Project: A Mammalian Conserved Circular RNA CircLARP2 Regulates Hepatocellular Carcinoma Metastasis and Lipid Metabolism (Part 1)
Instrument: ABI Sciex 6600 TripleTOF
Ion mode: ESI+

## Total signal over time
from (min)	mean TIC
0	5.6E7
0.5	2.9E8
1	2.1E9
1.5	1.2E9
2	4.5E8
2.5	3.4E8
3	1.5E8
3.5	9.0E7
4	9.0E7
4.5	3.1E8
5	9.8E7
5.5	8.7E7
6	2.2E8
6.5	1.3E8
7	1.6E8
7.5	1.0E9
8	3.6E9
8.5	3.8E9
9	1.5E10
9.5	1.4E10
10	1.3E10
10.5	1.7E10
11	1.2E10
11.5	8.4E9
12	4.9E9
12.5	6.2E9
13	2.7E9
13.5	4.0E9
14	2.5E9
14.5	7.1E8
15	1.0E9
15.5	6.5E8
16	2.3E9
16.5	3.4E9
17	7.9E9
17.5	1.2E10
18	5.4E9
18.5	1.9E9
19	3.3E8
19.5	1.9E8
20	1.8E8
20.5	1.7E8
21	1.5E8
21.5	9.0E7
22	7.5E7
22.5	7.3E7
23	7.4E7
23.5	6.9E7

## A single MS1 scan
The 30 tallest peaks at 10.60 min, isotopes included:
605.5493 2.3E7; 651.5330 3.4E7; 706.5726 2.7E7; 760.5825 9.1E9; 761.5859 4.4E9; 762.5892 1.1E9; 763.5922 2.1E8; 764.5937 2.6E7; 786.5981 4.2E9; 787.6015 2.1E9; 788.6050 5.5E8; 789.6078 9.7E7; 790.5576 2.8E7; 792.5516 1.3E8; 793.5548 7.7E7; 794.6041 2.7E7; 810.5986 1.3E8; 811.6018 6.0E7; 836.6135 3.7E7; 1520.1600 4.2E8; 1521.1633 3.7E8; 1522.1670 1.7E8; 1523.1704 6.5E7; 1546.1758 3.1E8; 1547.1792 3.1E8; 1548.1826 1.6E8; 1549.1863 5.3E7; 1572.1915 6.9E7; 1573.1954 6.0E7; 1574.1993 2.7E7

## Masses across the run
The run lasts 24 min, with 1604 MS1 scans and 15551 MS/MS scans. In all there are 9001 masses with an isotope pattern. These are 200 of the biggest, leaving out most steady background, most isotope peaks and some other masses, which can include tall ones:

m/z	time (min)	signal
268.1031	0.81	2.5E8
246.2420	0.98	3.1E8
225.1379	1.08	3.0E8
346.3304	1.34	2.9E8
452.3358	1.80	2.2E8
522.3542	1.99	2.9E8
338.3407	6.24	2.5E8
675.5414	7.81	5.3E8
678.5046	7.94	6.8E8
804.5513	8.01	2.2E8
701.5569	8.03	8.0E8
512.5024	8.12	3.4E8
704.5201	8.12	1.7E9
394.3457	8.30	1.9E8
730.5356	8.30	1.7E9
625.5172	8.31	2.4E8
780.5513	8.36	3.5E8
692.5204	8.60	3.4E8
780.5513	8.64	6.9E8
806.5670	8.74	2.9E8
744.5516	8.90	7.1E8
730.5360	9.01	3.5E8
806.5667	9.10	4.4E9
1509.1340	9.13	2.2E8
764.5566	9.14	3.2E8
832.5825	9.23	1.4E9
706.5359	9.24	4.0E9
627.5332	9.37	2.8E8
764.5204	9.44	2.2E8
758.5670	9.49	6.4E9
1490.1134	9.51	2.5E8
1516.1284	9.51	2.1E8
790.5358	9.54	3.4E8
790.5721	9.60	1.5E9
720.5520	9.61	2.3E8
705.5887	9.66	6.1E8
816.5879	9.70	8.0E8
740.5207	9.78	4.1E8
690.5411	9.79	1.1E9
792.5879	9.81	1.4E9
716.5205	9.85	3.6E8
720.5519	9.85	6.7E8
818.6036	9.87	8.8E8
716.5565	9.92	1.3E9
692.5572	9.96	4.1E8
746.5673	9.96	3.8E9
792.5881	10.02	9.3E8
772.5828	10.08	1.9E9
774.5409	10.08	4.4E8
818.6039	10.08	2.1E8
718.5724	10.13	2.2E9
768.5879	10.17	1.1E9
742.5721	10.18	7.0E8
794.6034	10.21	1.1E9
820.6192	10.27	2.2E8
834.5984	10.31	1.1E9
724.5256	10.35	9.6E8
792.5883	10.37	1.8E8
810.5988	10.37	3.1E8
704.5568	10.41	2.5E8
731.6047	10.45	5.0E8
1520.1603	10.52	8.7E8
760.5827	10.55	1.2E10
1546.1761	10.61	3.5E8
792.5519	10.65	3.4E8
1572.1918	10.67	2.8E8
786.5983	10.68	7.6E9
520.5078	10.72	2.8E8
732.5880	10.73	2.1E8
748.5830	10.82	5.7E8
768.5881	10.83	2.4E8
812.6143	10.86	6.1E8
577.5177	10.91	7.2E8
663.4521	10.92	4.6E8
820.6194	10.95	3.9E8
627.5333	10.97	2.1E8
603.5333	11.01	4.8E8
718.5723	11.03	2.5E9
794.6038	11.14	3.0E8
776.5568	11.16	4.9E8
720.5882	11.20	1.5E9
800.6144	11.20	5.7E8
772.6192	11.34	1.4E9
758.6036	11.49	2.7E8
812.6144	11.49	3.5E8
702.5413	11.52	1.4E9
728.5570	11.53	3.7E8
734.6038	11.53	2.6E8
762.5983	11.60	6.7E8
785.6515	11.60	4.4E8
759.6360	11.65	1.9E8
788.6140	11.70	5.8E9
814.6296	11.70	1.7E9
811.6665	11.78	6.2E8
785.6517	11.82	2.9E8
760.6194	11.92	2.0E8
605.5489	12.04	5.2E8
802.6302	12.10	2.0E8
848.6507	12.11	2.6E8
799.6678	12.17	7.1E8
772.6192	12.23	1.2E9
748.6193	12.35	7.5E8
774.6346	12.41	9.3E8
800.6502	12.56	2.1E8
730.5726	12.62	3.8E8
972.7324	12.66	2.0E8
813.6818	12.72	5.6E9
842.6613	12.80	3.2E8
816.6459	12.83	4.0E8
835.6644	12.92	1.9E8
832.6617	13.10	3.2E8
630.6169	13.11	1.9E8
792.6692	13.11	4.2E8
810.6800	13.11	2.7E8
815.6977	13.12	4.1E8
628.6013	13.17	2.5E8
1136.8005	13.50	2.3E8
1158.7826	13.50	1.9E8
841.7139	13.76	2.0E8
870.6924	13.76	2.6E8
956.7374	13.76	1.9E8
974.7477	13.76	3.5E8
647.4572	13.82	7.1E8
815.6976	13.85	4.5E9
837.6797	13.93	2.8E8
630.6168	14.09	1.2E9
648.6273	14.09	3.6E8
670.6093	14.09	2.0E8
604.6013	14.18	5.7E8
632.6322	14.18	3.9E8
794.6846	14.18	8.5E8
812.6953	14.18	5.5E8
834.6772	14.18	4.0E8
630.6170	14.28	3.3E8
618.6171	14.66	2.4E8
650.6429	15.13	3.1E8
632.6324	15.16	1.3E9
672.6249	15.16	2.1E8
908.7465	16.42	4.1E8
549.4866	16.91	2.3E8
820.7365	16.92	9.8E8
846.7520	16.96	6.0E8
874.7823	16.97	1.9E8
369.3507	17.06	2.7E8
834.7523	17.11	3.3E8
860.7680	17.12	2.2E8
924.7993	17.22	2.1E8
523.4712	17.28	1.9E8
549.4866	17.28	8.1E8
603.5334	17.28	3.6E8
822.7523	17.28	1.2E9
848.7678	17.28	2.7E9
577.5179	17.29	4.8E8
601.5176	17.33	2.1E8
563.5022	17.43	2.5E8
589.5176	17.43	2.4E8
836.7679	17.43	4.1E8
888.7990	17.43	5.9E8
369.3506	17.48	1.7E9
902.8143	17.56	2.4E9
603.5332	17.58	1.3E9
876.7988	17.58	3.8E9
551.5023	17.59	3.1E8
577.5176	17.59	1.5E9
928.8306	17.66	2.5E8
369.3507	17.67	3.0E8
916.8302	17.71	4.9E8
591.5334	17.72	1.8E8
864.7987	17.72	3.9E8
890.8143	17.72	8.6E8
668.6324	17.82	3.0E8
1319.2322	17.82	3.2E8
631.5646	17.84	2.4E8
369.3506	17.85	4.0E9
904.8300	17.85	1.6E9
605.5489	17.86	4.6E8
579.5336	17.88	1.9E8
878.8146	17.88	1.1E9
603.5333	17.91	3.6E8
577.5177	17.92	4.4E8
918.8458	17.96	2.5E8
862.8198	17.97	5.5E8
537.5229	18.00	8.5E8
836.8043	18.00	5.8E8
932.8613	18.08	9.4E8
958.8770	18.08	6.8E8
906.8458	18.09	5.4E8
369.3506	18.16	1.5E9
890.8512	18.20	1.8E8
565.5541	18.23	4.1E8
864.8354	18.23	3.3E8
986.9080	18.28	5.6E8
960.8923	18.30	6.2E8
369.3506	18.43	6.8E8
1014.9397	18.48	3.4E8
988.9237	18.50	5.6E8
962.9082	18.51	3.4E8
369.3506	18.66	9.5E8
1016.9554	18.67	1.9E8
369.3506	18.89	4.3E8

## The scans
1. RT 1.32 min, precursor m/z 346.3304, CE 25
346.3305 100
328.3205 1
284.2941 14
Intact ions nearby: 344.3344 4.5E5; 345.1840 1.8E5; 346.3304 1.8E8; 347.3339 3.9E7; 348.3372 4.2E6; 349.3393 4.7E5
[M+H]+ of C20H43NO3; a weak lead is 2-[2-(2-hydroxyethoxy)ethyl-tetradecylamino]ethanol, CCCCCCCCCCCCCCN(CCO)CCOCCO or something close to it. Confidence 0.65. Class: Organonitrogen compounds.
Annotated peaks:
284.2941 = C18H38NO+ loss of C2H6O2
328.3205 = C20H42NO2+ loss of H2O
346.3305 = precursor

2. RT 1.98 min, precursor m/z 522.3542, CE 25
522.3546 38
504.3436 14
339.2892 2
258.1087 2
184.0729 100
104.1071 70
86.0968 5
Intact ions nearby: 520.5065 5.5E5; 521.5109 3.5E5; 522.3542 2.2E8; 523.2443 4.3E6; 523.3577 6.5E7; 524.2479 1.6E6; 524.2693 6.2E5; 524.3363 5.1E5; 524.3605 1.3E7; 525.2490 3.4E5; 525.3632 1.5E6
Lipid: LPC 18:1 (C26H52NO7P, [M+H]+).
Annotated peaks:
86.0968 = C5H12N+
104.1071 = C5H14NO+
184.0729 = C5H15NO4P+
504.3436 = C26H51NO6P+ loss of H2O
522.3546 = precursor

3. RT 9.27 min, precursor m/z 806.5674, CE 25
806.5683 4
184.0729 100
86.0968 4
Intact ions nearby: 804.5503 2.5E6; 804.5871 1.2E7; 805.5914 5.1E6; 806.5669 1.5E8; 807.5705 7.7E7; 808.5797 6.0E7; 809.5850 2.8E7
Lipid PC 38:6 (C46H80NO8P, [M+H]+); chains and positions are not fixed. Confidence 0.96.
Annotated peaks:
86.0968 = C5H12N+
184.0729 = C5H15NO4P+
806.5683 = precursor

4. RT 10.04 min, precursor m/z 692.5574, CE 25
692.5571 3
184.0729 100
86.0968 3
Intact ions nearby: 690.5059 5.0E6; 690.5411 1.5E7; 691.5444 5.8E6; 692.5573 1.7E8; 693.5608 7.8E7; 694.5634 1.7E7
Lipid PC O-30:0 (C38H78NO7P, [M+H]+); chains and positions are not fixed. Confidence 1.00.
Annotated peaks:
184.0729 = C5H15NO4P+
692.5571 = precursor

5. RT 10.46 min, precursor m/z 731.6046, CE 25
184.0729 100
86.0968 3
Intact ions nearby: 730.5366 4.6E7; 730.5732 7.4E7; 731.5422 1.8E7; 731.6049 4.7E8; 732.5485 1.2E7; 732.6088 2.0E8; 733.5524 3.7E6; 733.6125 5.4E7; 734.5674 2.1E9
Level 3: SM 36:1;O2 | C41H83N2O6P | [M+H]+.
Annotated peaks:
184.0729 = C5H15NO4P+

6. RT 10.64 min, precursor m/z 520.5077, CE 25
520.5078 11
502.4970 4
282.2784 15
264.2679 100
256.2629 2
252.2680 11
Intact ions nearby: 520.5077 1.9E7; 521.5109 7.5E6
Level 3: Cer 18:1;O2/16:0 | C34H67NO3 | [M+H-H2O]+.
Annotated peaks:
252.2680 = C17H34N+
264.2679 = C18H34N+
282.2784 = C18H36NO+
502.4970 = C34H64NO+ loss of H2O
520.5078 = precursor

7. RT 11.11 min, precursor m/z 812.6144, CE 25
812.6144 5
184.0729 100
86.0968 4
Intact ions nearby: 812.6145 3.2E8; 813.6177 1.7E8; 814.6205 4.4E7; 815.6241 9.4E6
Lipid PC 38:3 (C46H86NO8P, [M+H]+); chains and positions are not fixed. Confidence 0.96.
Annotated peaks:
184.0729 = C5H15NO4P+
812.6144 = precursor

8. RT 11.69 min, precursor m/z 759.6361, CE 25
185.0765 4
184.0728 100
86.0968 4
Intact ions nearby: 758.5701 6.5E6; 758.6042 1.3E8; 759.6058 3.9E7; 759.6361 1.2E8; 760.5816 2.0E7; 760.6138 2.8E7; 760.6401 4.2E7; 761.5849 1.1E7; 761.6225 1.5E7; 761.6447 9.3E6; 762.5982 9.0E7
Lipid SM 38:1;O2 (C43H87N2O6P, [M+H]+); chains and positions are not fixed. Confidence 1.00.
Annotated peaks:
184.0728 = C5H15NO4P+

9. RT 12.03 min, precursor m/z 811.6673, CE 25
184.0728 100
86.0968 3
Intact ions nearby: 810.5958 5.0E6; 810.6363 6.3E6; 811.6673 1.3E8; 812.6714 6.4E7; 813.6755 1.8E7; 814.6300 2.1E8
Lipid SM 42:3;O2 (C47H91N2O6P, [M+H]+); chains and positions are not fixed. Confidence 1.00.
Annotated peaks:
184.0728 = C5H15NO4P+

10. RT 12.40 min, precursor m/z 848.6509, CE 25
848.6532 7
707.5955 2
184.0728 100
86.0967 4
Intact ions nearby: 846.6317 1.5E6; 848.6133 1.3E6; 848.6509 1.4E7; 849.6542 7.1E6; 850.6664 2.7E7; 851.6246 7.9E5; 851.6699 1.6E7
ether phosphatidylcholine; PC O-42:6; C50H90NO7P; [M+H]+. Sum composition; the individual chains are not resolved.
Annotated peaks:
184.0728 = C5H15NO4P+
848.6532 = precursor

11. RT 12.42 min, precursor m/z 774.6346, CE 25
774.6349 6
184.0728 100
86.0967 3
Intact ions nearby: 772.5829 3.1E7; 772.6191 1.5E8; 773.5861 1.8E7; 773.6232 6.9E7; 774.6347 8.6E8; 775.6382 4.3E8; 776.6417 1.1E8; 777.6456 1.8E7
Lipid PC O-36:1 (C44H88NO7P, [M+H]+); chains and positions are not fixed. Confidence 0.99.
Annotated peaks:
184.0728 = C5H15NO4P+
774.6349 = precursor

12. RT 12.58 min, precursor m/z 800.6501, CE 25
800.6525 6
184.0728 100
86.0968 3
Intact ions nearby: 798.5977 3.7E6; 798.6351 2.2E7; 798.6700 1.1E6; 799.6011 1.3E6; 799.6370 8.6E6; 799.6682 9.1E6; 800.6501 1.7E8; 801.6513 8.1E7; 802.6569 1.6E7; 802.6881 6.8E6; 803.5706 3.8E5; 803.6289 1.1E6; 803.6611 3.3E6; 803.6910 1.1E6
Probably PC O-38:2, C46H90NO7P, as [M+H]+. Confidence 0.89.
Annotated peaks:
184.0728 = C5H15NO4P+
800.6525 = precursor

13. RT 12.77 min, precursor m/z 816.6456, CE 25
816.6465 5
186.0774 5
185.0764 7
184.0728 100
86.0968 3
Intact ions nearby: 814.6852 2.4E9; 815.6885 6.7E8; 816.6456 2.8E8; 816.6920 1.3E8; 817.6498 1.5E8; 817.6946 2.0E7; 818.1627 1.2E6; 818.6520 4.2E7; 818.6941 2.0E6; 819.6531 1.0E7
phosphatidylcholine; PC 38:1; C46H90NO8P; [M+H]+.
Annotated peaks:
184.0728 = C5H15NO4P+
816.6465 = precursor

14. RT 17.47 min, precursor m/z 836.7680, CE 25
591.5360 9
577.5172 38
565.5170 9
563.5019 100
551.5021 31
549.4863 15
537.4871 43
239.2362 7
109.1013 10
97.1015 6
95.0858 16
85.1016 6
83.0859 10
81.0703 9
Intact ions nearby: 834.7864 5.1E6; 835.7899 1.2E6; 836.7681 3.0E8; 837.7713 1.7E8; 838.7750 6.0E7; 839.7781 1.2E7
Level 3: TG 49:1 | C52H98O6 | [M+NH4]+.
Annotated peaks:
81.0703 = C6H9+
83.0859 = C6H11+
85.1016 = C6H13+
95.0858 = C7H11+
97.1015 = C7H13+
109.1013 = C8H13+
239.2362 = C16H31O+
537.4871 = C34H65O4+
549.4863 = C35H65O4+
551.5021 = C35H67O4+
591.5360 = C38H71O4+

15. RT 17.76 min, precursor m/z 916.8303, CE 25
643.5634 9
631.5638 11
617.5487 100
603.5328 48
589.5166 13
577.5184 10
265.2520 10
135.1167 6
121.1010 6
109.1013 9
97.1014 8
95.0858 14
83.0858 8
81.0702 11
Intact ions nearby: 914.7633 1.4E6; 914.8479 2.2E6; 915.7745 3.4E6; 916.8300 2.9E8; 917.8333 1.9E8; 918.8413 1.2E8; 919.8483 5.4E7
Level 3: TG 55:3 | C58H106O6 | [M+NH4]+. Sum composition; the individual chains are not resolved.
Annotated peaks:
81.0702 = C6H9+
83.0858 = C6H11+
95.0858 = C7H11+
97.1014 = C7H13+
109.1013 = C8H13+
121.1010 = C9H13+
135.1167 = C10H15+
265.2520 = C18H33O+
577.5184 = C37H69O4+

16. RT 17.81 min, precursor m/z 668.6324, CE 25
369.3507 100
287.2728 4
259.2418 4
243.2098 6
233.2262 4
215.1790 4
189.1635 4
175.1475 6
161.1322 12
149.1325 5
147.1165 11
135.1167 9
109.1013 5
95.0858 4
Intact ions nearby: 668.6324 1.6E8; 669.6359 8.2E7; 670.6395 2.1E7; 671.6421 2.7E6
CE 18:1, C45H78O2, [M+NH4]+; cholesteryl ester by its class-specific fragments.
Annotated peaks:
95.0858 = C7H11+
109.1013 = C8H13+
135.1167 = C10H15+
147.1165 = C11H15+
149.1325 = C11H17+
161.1322 = C12H17+
175.1475 = C13H19+
189.1635 = C14H21+
369.3507 = C27H45+

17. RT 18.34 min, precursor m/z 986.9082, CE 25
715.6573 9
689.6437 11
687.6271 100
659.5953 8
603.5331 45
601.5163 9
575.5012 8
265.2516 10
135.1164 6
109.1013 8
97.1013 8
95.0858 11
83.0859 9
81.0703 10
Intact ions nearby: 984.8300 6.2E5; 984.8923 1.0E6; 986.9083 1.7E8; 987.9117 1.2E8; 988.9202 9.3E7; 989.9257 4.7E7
Level 3: TG 60:3 | C63H116O6 | [M+NH4]+.
Annotated peaks:
81.0703 = C6H9+
83.0859 = C6H11+
95.0858 = C7H11+
97.1013 = C7H13+
109.1013 = C8H13+
135.1164 = C10H15+
687.6271 = C45H83O4+
689.6437 = C45H85O4+

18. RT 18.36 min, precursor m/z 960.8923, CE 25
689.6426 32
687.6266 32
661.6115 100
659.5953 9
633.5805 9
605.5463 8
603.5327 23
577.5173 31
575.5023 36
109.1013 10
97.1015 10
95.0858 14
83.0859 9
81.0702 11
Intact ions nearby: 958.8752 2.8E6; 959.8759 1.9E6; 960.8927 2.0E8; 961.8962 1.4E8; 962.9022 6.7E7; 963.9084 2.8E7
Level 3: TG 58:2 | C61H114O6 | [M+NH4]+.
Annotated peaks:
81.0702 = C6H9+
83.0859 = C6H11+
95.0858 = C7H11+
97.1015 = C7H13+
109.1013 = C8H13+
575.5023 = C37H67O4+
633.5805 = C41H77O4+
661.6115 = C43H81O4+
689.6426 = C45H85O4+

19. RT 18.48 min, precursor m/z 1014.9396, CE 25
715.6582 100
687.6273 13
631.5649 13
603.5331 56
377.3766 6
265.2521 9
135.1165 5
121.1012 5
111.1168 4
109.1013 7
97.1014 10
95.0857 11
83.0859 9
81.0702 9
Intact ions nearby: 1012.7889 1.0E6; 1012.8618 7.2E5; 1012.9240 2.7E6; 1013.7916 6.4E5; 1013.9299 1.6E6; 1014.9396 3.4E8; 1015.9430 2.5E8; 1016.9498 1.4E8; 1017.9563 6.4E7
[M+NH4]+ of TG 62:3, C65H120O6 (rule-based lipid annotation).
Annotated peaks:
81.0702 = C6H9+
83.0859 = C6H11+
95.0857 = C7H11+
97.1014 = C7H13+
109.1013 = C8H13+
111.1168 = C8H15+
121.1012 = C9H13+
135.1165 = C10H15+
265.2521 = C18H33O+
603.5331 = C39H71O4+
631.5649 = C41H75O4+
687.6273 = C45H83O4+
715.6582 = C47H87O4+

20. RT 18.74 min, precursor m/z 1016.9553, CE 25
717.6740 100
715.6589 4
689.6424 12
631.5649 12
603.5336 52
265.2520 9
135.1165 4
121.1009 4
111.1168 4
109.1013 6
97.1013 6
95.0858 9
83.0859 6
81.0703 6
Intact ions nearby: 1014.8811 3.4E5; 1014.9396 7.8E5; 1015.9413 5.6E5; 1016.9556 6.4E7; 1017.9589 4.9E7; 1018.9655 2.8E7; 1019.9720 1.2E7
Lipid: TG 62:2 (C65H122O6, [M+NH4]+).
Annotated peaks:
81.0703 = C6H9+
83.0859 = C6H11+
95.0858 = C7H11+
97.1013 = C7H13+
109.1013 = C8H13+
135.1165 = C10H15+
265.2520 = C18H33O+
603.5336 = C39H71O4+
631.5649 = C41H75O4+
717.6740 = C47H89O4+

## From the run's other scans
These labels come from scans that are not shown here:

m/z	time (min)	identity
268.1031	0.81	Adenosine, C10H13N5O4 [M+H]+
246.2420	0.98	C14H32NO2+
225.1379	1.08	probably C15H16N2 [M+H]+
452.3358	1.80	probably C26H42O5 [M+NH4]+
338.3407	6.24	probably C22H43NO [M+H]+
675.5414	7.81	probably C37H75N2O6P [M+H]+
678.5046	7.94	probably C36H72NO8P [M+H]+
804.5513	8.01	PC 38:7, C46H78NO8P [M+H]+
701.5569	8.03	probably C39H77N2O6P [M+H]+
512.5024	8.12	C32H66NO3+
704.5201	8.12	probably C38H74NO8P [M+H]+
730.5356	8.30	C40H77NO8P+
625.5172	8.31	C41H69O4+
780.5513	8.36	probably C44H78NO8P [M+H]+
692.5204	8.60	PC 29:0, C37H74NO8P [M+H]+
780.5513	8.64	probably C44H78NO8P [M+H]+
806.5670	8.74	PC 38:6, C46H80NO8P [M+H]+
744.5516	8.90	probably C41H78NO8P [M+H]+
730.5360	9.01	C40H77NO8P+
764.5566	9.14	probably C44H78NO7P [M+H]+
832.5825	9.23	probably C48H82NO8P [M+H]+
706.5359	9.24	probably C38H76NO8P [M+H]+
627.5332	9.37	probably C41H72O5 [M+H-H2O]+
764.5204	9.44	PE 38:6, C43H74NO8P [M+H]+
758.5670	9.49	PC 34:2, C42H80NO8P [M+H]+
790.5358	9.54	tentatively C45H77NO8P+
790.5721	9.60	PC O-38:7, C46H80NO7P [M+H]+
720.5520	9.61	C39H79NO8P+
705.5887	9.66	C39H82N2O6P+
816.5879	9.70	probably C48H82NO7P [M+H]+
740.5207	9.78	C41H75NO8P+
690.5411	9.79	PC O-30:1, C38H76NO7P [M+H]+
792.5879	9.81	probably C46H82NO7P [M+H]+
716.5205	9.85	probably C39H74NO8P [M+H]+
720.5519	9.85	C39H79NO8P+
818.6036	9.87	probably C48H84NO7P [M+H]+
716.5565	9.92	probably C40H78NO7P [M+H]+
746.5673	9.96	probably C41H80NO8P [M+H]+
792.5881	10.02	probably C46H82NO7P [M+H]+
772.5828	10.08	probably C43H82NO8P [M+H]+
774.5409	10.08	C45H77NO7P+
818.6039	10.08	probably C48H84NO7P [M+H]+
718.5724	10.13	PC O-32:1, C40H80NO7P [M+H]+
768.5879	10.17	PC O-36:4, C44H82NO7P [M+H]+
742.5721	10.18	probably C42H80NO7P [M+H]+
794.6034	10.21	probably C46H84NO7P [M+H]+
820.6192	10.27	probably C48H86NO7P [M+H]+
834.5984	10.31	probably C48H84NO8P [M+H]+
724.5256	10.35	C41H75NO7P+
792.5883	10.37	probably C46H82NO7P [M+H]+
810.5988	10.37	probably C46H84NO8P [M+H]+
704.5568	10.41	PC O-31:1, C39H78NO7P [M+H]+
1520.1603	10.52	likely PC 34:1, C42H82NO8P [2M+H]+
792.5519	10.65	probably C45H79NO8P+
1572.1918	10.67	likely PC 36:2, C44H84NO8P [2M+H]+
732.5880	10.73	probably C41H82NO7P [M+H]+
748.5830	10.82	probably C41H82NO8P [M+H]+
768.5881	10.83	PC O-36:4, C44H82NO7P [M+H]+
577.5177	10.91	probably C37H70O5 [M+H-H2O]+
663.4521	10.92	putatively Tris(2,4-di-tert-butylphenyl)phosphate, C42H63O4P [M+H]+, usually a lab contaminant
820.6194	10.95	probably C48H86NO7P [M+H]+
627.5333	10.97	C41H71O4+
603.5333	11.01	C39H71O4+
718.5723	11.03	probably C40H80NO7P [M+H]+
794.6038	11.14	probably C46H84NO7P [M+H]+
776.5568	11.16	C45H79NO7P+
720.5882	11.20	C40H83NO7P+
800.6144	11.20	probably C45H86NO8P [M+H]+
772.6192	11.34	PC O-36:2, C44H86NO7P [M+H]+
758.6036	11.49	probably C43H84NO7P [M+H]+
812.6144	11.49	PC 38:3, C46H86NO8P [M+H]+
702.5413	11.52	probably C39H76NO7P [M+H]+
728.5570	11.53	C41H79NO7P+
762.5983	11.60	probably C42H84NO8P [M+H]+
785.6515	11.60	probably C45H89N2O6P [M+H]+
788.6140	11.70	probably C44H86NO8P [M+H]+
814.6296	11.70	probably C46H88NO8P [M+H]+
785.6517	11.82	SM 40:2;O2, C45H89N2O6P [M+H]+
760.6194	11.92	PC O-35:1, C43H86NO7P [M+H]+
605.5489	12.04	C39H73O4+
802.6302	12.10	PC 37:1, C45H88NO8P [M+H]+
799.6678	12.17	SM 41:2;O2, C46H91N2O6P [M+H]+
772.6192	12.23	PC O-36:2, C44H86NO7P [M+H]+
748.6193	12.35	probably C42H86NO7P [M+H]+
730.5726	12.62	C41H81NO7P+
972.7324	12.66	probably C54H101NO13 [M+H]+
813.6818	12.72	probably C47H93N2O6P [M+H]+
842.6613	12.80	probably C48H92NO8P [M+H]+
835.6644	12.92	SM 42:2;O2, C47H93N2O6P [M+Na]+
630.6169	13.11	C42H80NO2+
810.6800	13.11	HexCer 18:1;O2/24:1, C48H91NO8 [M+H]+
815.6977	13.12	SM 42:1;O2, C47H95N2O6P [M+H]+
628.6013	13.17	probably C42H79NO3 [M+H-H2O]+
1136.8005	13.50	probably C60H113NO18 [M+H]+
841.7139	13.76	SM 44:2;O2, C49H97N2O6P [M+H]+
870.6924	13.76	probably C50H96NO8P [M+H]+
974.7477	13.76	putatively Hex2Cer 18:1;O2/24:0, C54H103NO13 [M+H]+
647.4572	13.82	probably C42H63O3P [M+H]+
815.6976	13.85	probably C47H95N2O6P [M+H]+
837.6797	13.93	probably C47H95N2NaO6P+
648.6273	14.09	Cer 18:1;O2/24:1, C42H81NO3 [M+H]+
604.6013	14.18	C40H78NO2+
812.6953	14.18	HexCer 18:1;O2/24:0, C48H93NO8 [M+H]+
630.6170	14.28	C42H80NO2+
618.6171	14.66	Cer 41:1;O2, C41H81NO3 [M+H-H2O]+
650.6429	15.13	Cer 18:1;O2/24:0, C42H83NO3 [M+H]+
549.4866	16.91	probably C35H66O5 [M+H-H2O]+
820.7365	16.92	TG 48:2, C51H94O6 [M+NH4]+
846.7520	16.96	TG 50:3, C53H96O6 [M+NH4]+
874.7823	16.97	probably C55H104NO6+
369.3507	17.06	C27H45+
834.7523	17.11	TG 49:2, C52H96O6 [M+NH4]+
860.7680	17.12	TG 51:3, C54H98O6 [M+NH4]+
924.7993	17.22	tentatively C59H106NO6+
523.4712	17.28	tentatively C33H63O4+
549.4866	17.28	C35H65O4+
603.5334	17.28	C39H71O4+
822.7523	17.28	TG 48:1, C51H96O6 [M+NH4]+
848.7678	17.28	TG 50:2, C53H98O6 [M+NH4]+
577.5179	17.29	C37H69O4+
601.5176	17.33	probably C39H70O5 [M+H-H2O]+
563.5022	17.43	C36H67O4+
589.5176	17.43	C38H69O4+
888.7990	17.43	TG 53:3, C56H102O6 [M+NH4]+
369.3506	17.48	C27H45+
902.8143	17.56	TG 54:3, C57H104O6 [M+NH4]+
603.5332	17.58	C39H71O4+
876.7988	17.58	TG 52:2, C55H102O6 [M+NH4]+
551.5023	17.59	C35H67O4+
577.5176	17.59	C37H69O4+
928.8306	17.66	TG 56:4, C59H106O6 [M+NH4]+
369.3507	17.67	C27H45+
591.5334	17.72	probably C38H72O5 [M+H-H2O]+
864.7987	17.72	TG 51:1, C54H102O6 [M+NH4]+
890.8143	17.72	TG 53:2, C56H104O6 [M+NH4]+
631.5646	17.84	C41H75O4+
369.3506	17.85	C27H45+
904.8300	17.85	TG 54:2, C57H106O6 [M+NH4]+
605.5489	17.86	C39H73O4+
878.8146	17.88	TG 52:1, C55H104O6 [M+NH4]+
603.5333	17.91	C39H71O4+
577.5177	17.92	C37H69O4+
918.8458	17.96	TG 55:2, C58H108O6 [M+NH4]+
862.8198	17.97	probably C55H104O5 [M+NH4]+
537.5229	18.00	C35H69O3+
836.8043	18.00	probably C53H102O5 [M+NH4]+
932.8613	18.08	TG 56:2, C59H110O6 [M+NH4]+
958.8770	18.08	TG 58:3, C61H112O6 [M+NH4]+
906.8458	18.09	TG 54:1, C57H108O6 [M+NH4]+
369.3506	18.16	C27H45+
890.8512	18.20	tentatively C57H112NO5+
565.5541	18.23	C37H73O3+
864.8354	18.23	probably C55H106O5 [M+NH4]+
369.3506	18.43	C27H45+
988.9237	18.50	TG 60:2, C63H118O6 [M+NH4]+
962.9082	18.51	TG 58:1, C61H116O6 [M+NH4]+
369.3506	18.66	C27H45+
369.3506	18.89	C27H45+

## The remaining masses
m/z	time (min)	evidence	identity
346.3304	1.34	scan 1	tentatively 2-[2-(2-hydroxyethoxy)ethyl-tetradecylamino]ethanol or an isomer, C20H43NO3 [M+H]+, usually a lab contaminant
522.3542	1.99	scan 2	LPC 18:1, C26H52NO7P [M+H]+
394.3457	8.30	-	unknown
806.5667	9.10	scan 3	PC 38:6, C46H80NO8P [M+H]+
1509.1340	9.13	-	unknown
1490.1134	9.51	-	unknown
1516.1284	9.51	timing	probably [2M+H]+ of the molecule that gives 758.5670 (PC 34:2)
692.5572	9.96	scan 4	PC O-30:0, C38H78NO7P [M+H]+
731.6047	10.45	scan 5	SM 36:1;O2, C41H83N2O6P [M+H]+
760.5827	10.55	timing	probably [M+H]+ of the molecule that gives 1520.1603 (likely PC 34:1)
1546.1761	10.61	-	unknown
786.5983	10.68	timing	probably [M+H]+ of the molecule that gives 1572.1918 (likely PC 36:2)
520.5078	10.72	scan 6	Cer 18:1;O2/16:0, C34H67NO3 [M+H-H2O]+
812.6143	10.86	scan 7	PC 38:3, C46H86NO8P [M+H]+
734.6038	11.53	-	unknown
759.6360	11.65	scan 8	SM 38:1;O2, C43H87N2O6P [M+H]+
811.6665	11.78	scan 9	SM 42:3;O2, C47H91N2O6P [M+H]+
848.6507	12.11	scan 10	PC O-42:6, C50H90NO7P [M+H]+
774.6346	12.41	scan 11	PC O-36:1, C44H88NO7P [M+H]+
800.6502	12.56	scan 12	likely PC O-38:2, C46H90NO7P [M+H]+
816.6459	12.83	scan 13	PC 38:1, C46H90NO8P [M+H]+
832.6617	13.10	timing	probably [M+Na]+ of the molecule that gives 810.6800 (HexCer 18:1;O2/24:1)
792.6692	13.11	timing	probably [M+H-H2O]+ of the molecule that gives 810.6800 (HexCer 18:1;O2/24:1)
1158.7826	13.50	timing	probably [M+Na]+ of the molecule that gives 1136.8005 (C60H113NO18)
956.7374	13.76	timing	probably [M+H-H2O]+ of the molecule that gives 974.7477 (putatively Hex2Cer 18:1;O2/24:0)
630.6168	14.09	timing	probably [M+H-H2O]+ of the molecule that gives 648.6273 (Cer 18:1;O2/24:1)
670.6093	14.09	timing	probably [M+Na]+ of the molecule that gives 648.6273 (Cer 18:1;O2/24:1)
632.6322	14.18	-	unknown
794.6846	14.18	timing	probably [M+H-H2O]+ of the molecule that gives 812.6953 (HexCer 18:1;O2/24:0)
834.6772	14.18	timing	probably [M+Na]+ of the molecule that gives 812.6953 (HexCer 18:1;O2/24:0)
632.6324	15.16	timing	probably [M+H-H2O]+ of the molecule that gives 650.6429 (Cer 18:1;O2/24:0)
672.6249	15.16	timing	probably [M+Na]+ of the molecule that gives 650.6429 (Cer 18:1;O2/24:0)
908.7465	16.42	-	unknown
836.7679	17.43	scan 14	TG 49:1, C52H98O6 [M+NH4]+
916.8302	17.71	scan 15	TG 55:3, C58H106O6 [M+NH4]+
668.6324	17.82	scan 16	CE 18:1, C45H78O2 [M+NH4]+
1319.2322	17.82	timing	probably [2M+NH4]+ of the molecule that gives 668.6324 (CE 18:1)
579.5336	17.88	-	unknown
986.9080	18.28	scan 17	TG 60:3, C63H116O6 [M+NH4]+
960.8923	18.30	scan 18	TG 58:2, C61H114O6 [M+NH4]+
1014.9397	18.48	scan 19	TG 62:3, C65H120O6 [M+NH4]+
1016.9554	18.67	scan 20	TG 62:2, C65H122O6 [M+NH4]+

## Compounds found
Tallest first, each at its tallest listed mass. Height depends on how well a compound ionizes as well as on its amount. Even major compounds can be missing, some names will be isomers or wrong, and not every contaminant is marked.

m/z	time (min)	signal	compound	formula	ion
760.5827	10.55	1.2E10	likely PC 34:1	C42H82NO8P	probably [M+H]+
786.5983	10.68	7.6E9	likely PC 36:2	C44H84NO8P	probably [M+H]+
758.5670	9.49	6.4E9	PC 34:2	C42H80NO8P	[M+H]+
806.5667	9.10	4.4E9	PC 38:6	C46H80NO8P	[M+H]+
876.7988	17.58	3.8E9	TG 52:2	C55H102O6	[M+NH4]+
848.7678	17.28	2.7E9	TG 50:2	C53H98O6	[M+NH4]+
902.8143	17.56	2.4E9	TG 54:3	C57H104O6	[M+NH4]+
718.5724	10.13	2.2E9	PC O-32:1	C40H80NO7P	[M+H]+
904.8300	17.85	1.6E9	TG 54:2	C57H106O6	[M+NH4]+
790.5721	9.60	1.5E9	PC O-38:7	C46H80NO7P	[M+H]+
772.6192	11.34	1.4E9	PC O-36:2	C44H86NO7P	[M+H]+
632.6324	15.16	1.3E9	Cer 18:1;O2/24:0	C42H83NO3	probably [M+H-H2O]+
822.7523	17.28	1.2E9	TG 48:1	C51H96O6	[M+NH4]+
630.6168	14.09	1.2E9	Cer 18:1;O2/24:1	C42H81NO3	probably [M+H-H2O]+
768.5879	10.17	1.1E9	PC O-36:4	C44H82NO7P	[M+H]+
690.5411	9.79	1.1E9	PC O-30:1	C38H76NO7P	[M+H]+
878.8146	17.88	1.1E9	TG 52:1	C55H104O6	[M+NH4]+
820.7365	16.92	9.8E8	TG 48:2	C51H94O6	[M+NH4]+
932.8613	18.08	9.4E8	TG 56:2	C59H110O6	[M+NH4]+
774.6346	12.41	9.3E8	PC O-36:1	C44H88NO7P	[M+H]+
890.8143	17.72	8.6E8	TG 53:2	C56H104O6	[M+NH4]+
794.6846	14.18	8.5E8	HexCer 18:1;O2/24:0	C48H93NO8	probably [M+H-H2O]+
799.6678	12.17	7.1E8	SM 41:2;O2	C46H91N2O6P	[M+H]+
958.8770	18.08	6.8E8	TG 58:3	C61H112O6	[M+NH4]+
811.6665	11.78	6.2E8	SM 42:3;O2	C47H91N2O6P	[M+H]+
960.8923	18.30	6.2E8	TG 58:2	C61H114O6	[M+NH4]+
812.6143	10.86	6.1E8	PC 38:3	C46H86NO8P	[M+H]+
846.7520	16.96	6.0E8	TG 50:3	C53H96O6	[M+NH4]+
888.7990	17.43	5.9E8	TG 53:3	C56H102O6	[M+NH4]+
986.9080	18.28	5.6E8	TG 60:3	C63H116O6	[M+NH4]+
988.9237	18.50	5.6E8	TG 60:2	C63H118O6	[M+NH4]+
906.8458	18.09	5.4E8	TG 54:1	C57H108O6	[M+NH4]+
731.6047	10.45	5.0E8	SM 36:1;O2	C41H83N2O6P	[M+H]+
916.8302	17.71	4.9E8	TG 55:3	C58H106O6	[M+NH4]+
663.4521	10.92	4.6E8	putatively Tris(2,4-di-tert-butylphenyl)phosphate, usually a lab contaminant	C42H63O4P	[M+H]+
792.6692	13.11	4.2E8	HexCer 18:1;O2/24:1	C48H91NO8	probably [M+H-H2O]+
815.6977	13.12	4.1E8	SM 42:1;O2	C47H95N2O6P	[M+H]+
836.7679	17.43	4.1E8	TG 49:1	C52H98O6	[M+NH4]+
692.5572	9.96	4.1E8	PC O-30:0	C38H78NO7P	[M+H]+
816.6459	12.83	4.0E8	PC 38:1	C46H90NO8P	[M+H]+
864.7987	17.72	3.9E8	TG 51:1	C54H102O6	[M+NH4]+
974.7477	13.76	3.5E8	putatively Hex2Cer 18:1;O2/24:0	C54H103NO13	[M+H]+
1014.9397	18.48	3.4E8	TG 62:3	C65H120O6	[M+NH4]+
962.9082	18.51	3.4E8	TG 58:1	C61H116O6	[M+NH4]+
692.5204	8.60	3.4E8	PC 29:0	C37H74NO8P	[M+H]+
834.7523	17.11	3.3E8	TG 49:2	C52H96O6	[M+NH4]+
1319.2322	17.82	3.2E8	CE 18:1	C45H78O2	probably [2M+NH4]+
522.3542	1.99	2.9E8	LPC 18:1	C26H52NO7P	[M+H]+
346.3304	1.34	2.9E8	tentatively 2-[2-(2-hydroxyethoxy)ethyl-tetradecylamino]ethanol or an isomer, usually a lab contaminant	C20H43NO3	[M+H]+
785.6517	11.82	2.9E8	SM 40:2;O2	C45H89N2O6P	[M+H]+
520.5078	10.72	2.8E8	Cer 18:1;O2/16:0	C34H67NO3	[M+H-H2O]+
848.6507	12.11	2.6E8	PC O-42:6	C50H90NO7P	[M+H]+
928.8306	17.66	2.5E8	TG 56:4	C59H106O6	[M+NH4]+
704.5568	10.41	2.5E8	PC O-31:1	C39H78NO7P	[M+H]+
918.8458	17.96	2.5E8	TG 55:2	C58H108O6	[M+NH4]+
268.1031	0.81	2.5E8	Adenosine	C10H13N5O4	[M+H]+
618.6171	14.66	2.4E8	Cer 41:1;O2	C41H81NO3	[M+H-H2O]+
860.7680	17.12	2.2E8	TG 51:3	C54H98O6	[M+NH4]+
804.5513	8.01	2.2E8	PC 38:7	C46H78NO8P	[M+H]+
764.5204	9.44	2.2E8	PE 38:6	C43H74NO8P	[M+H]+
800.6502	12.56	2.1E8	likely PC O-38:2	C46H90NO7P	[M+H]+
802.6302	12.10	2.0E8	PC 37:1	C45H88NO8P	[M+H]+
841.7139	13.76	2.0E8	SM 44:2;O2	C49H97N2O6P	[M+H]+
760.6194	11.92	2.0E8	PC O-35:1	C43H86NO7P	[M+H]+
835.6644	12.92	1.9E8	SM 42:2;O2	C47H93N2O6P	[M+Na]+
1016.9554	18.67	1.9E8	TG 62:2	C65H122O6	[M+NH4]+
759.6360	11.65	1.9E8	SM 38:1;O2	C43H87N2O6P	[M+H]+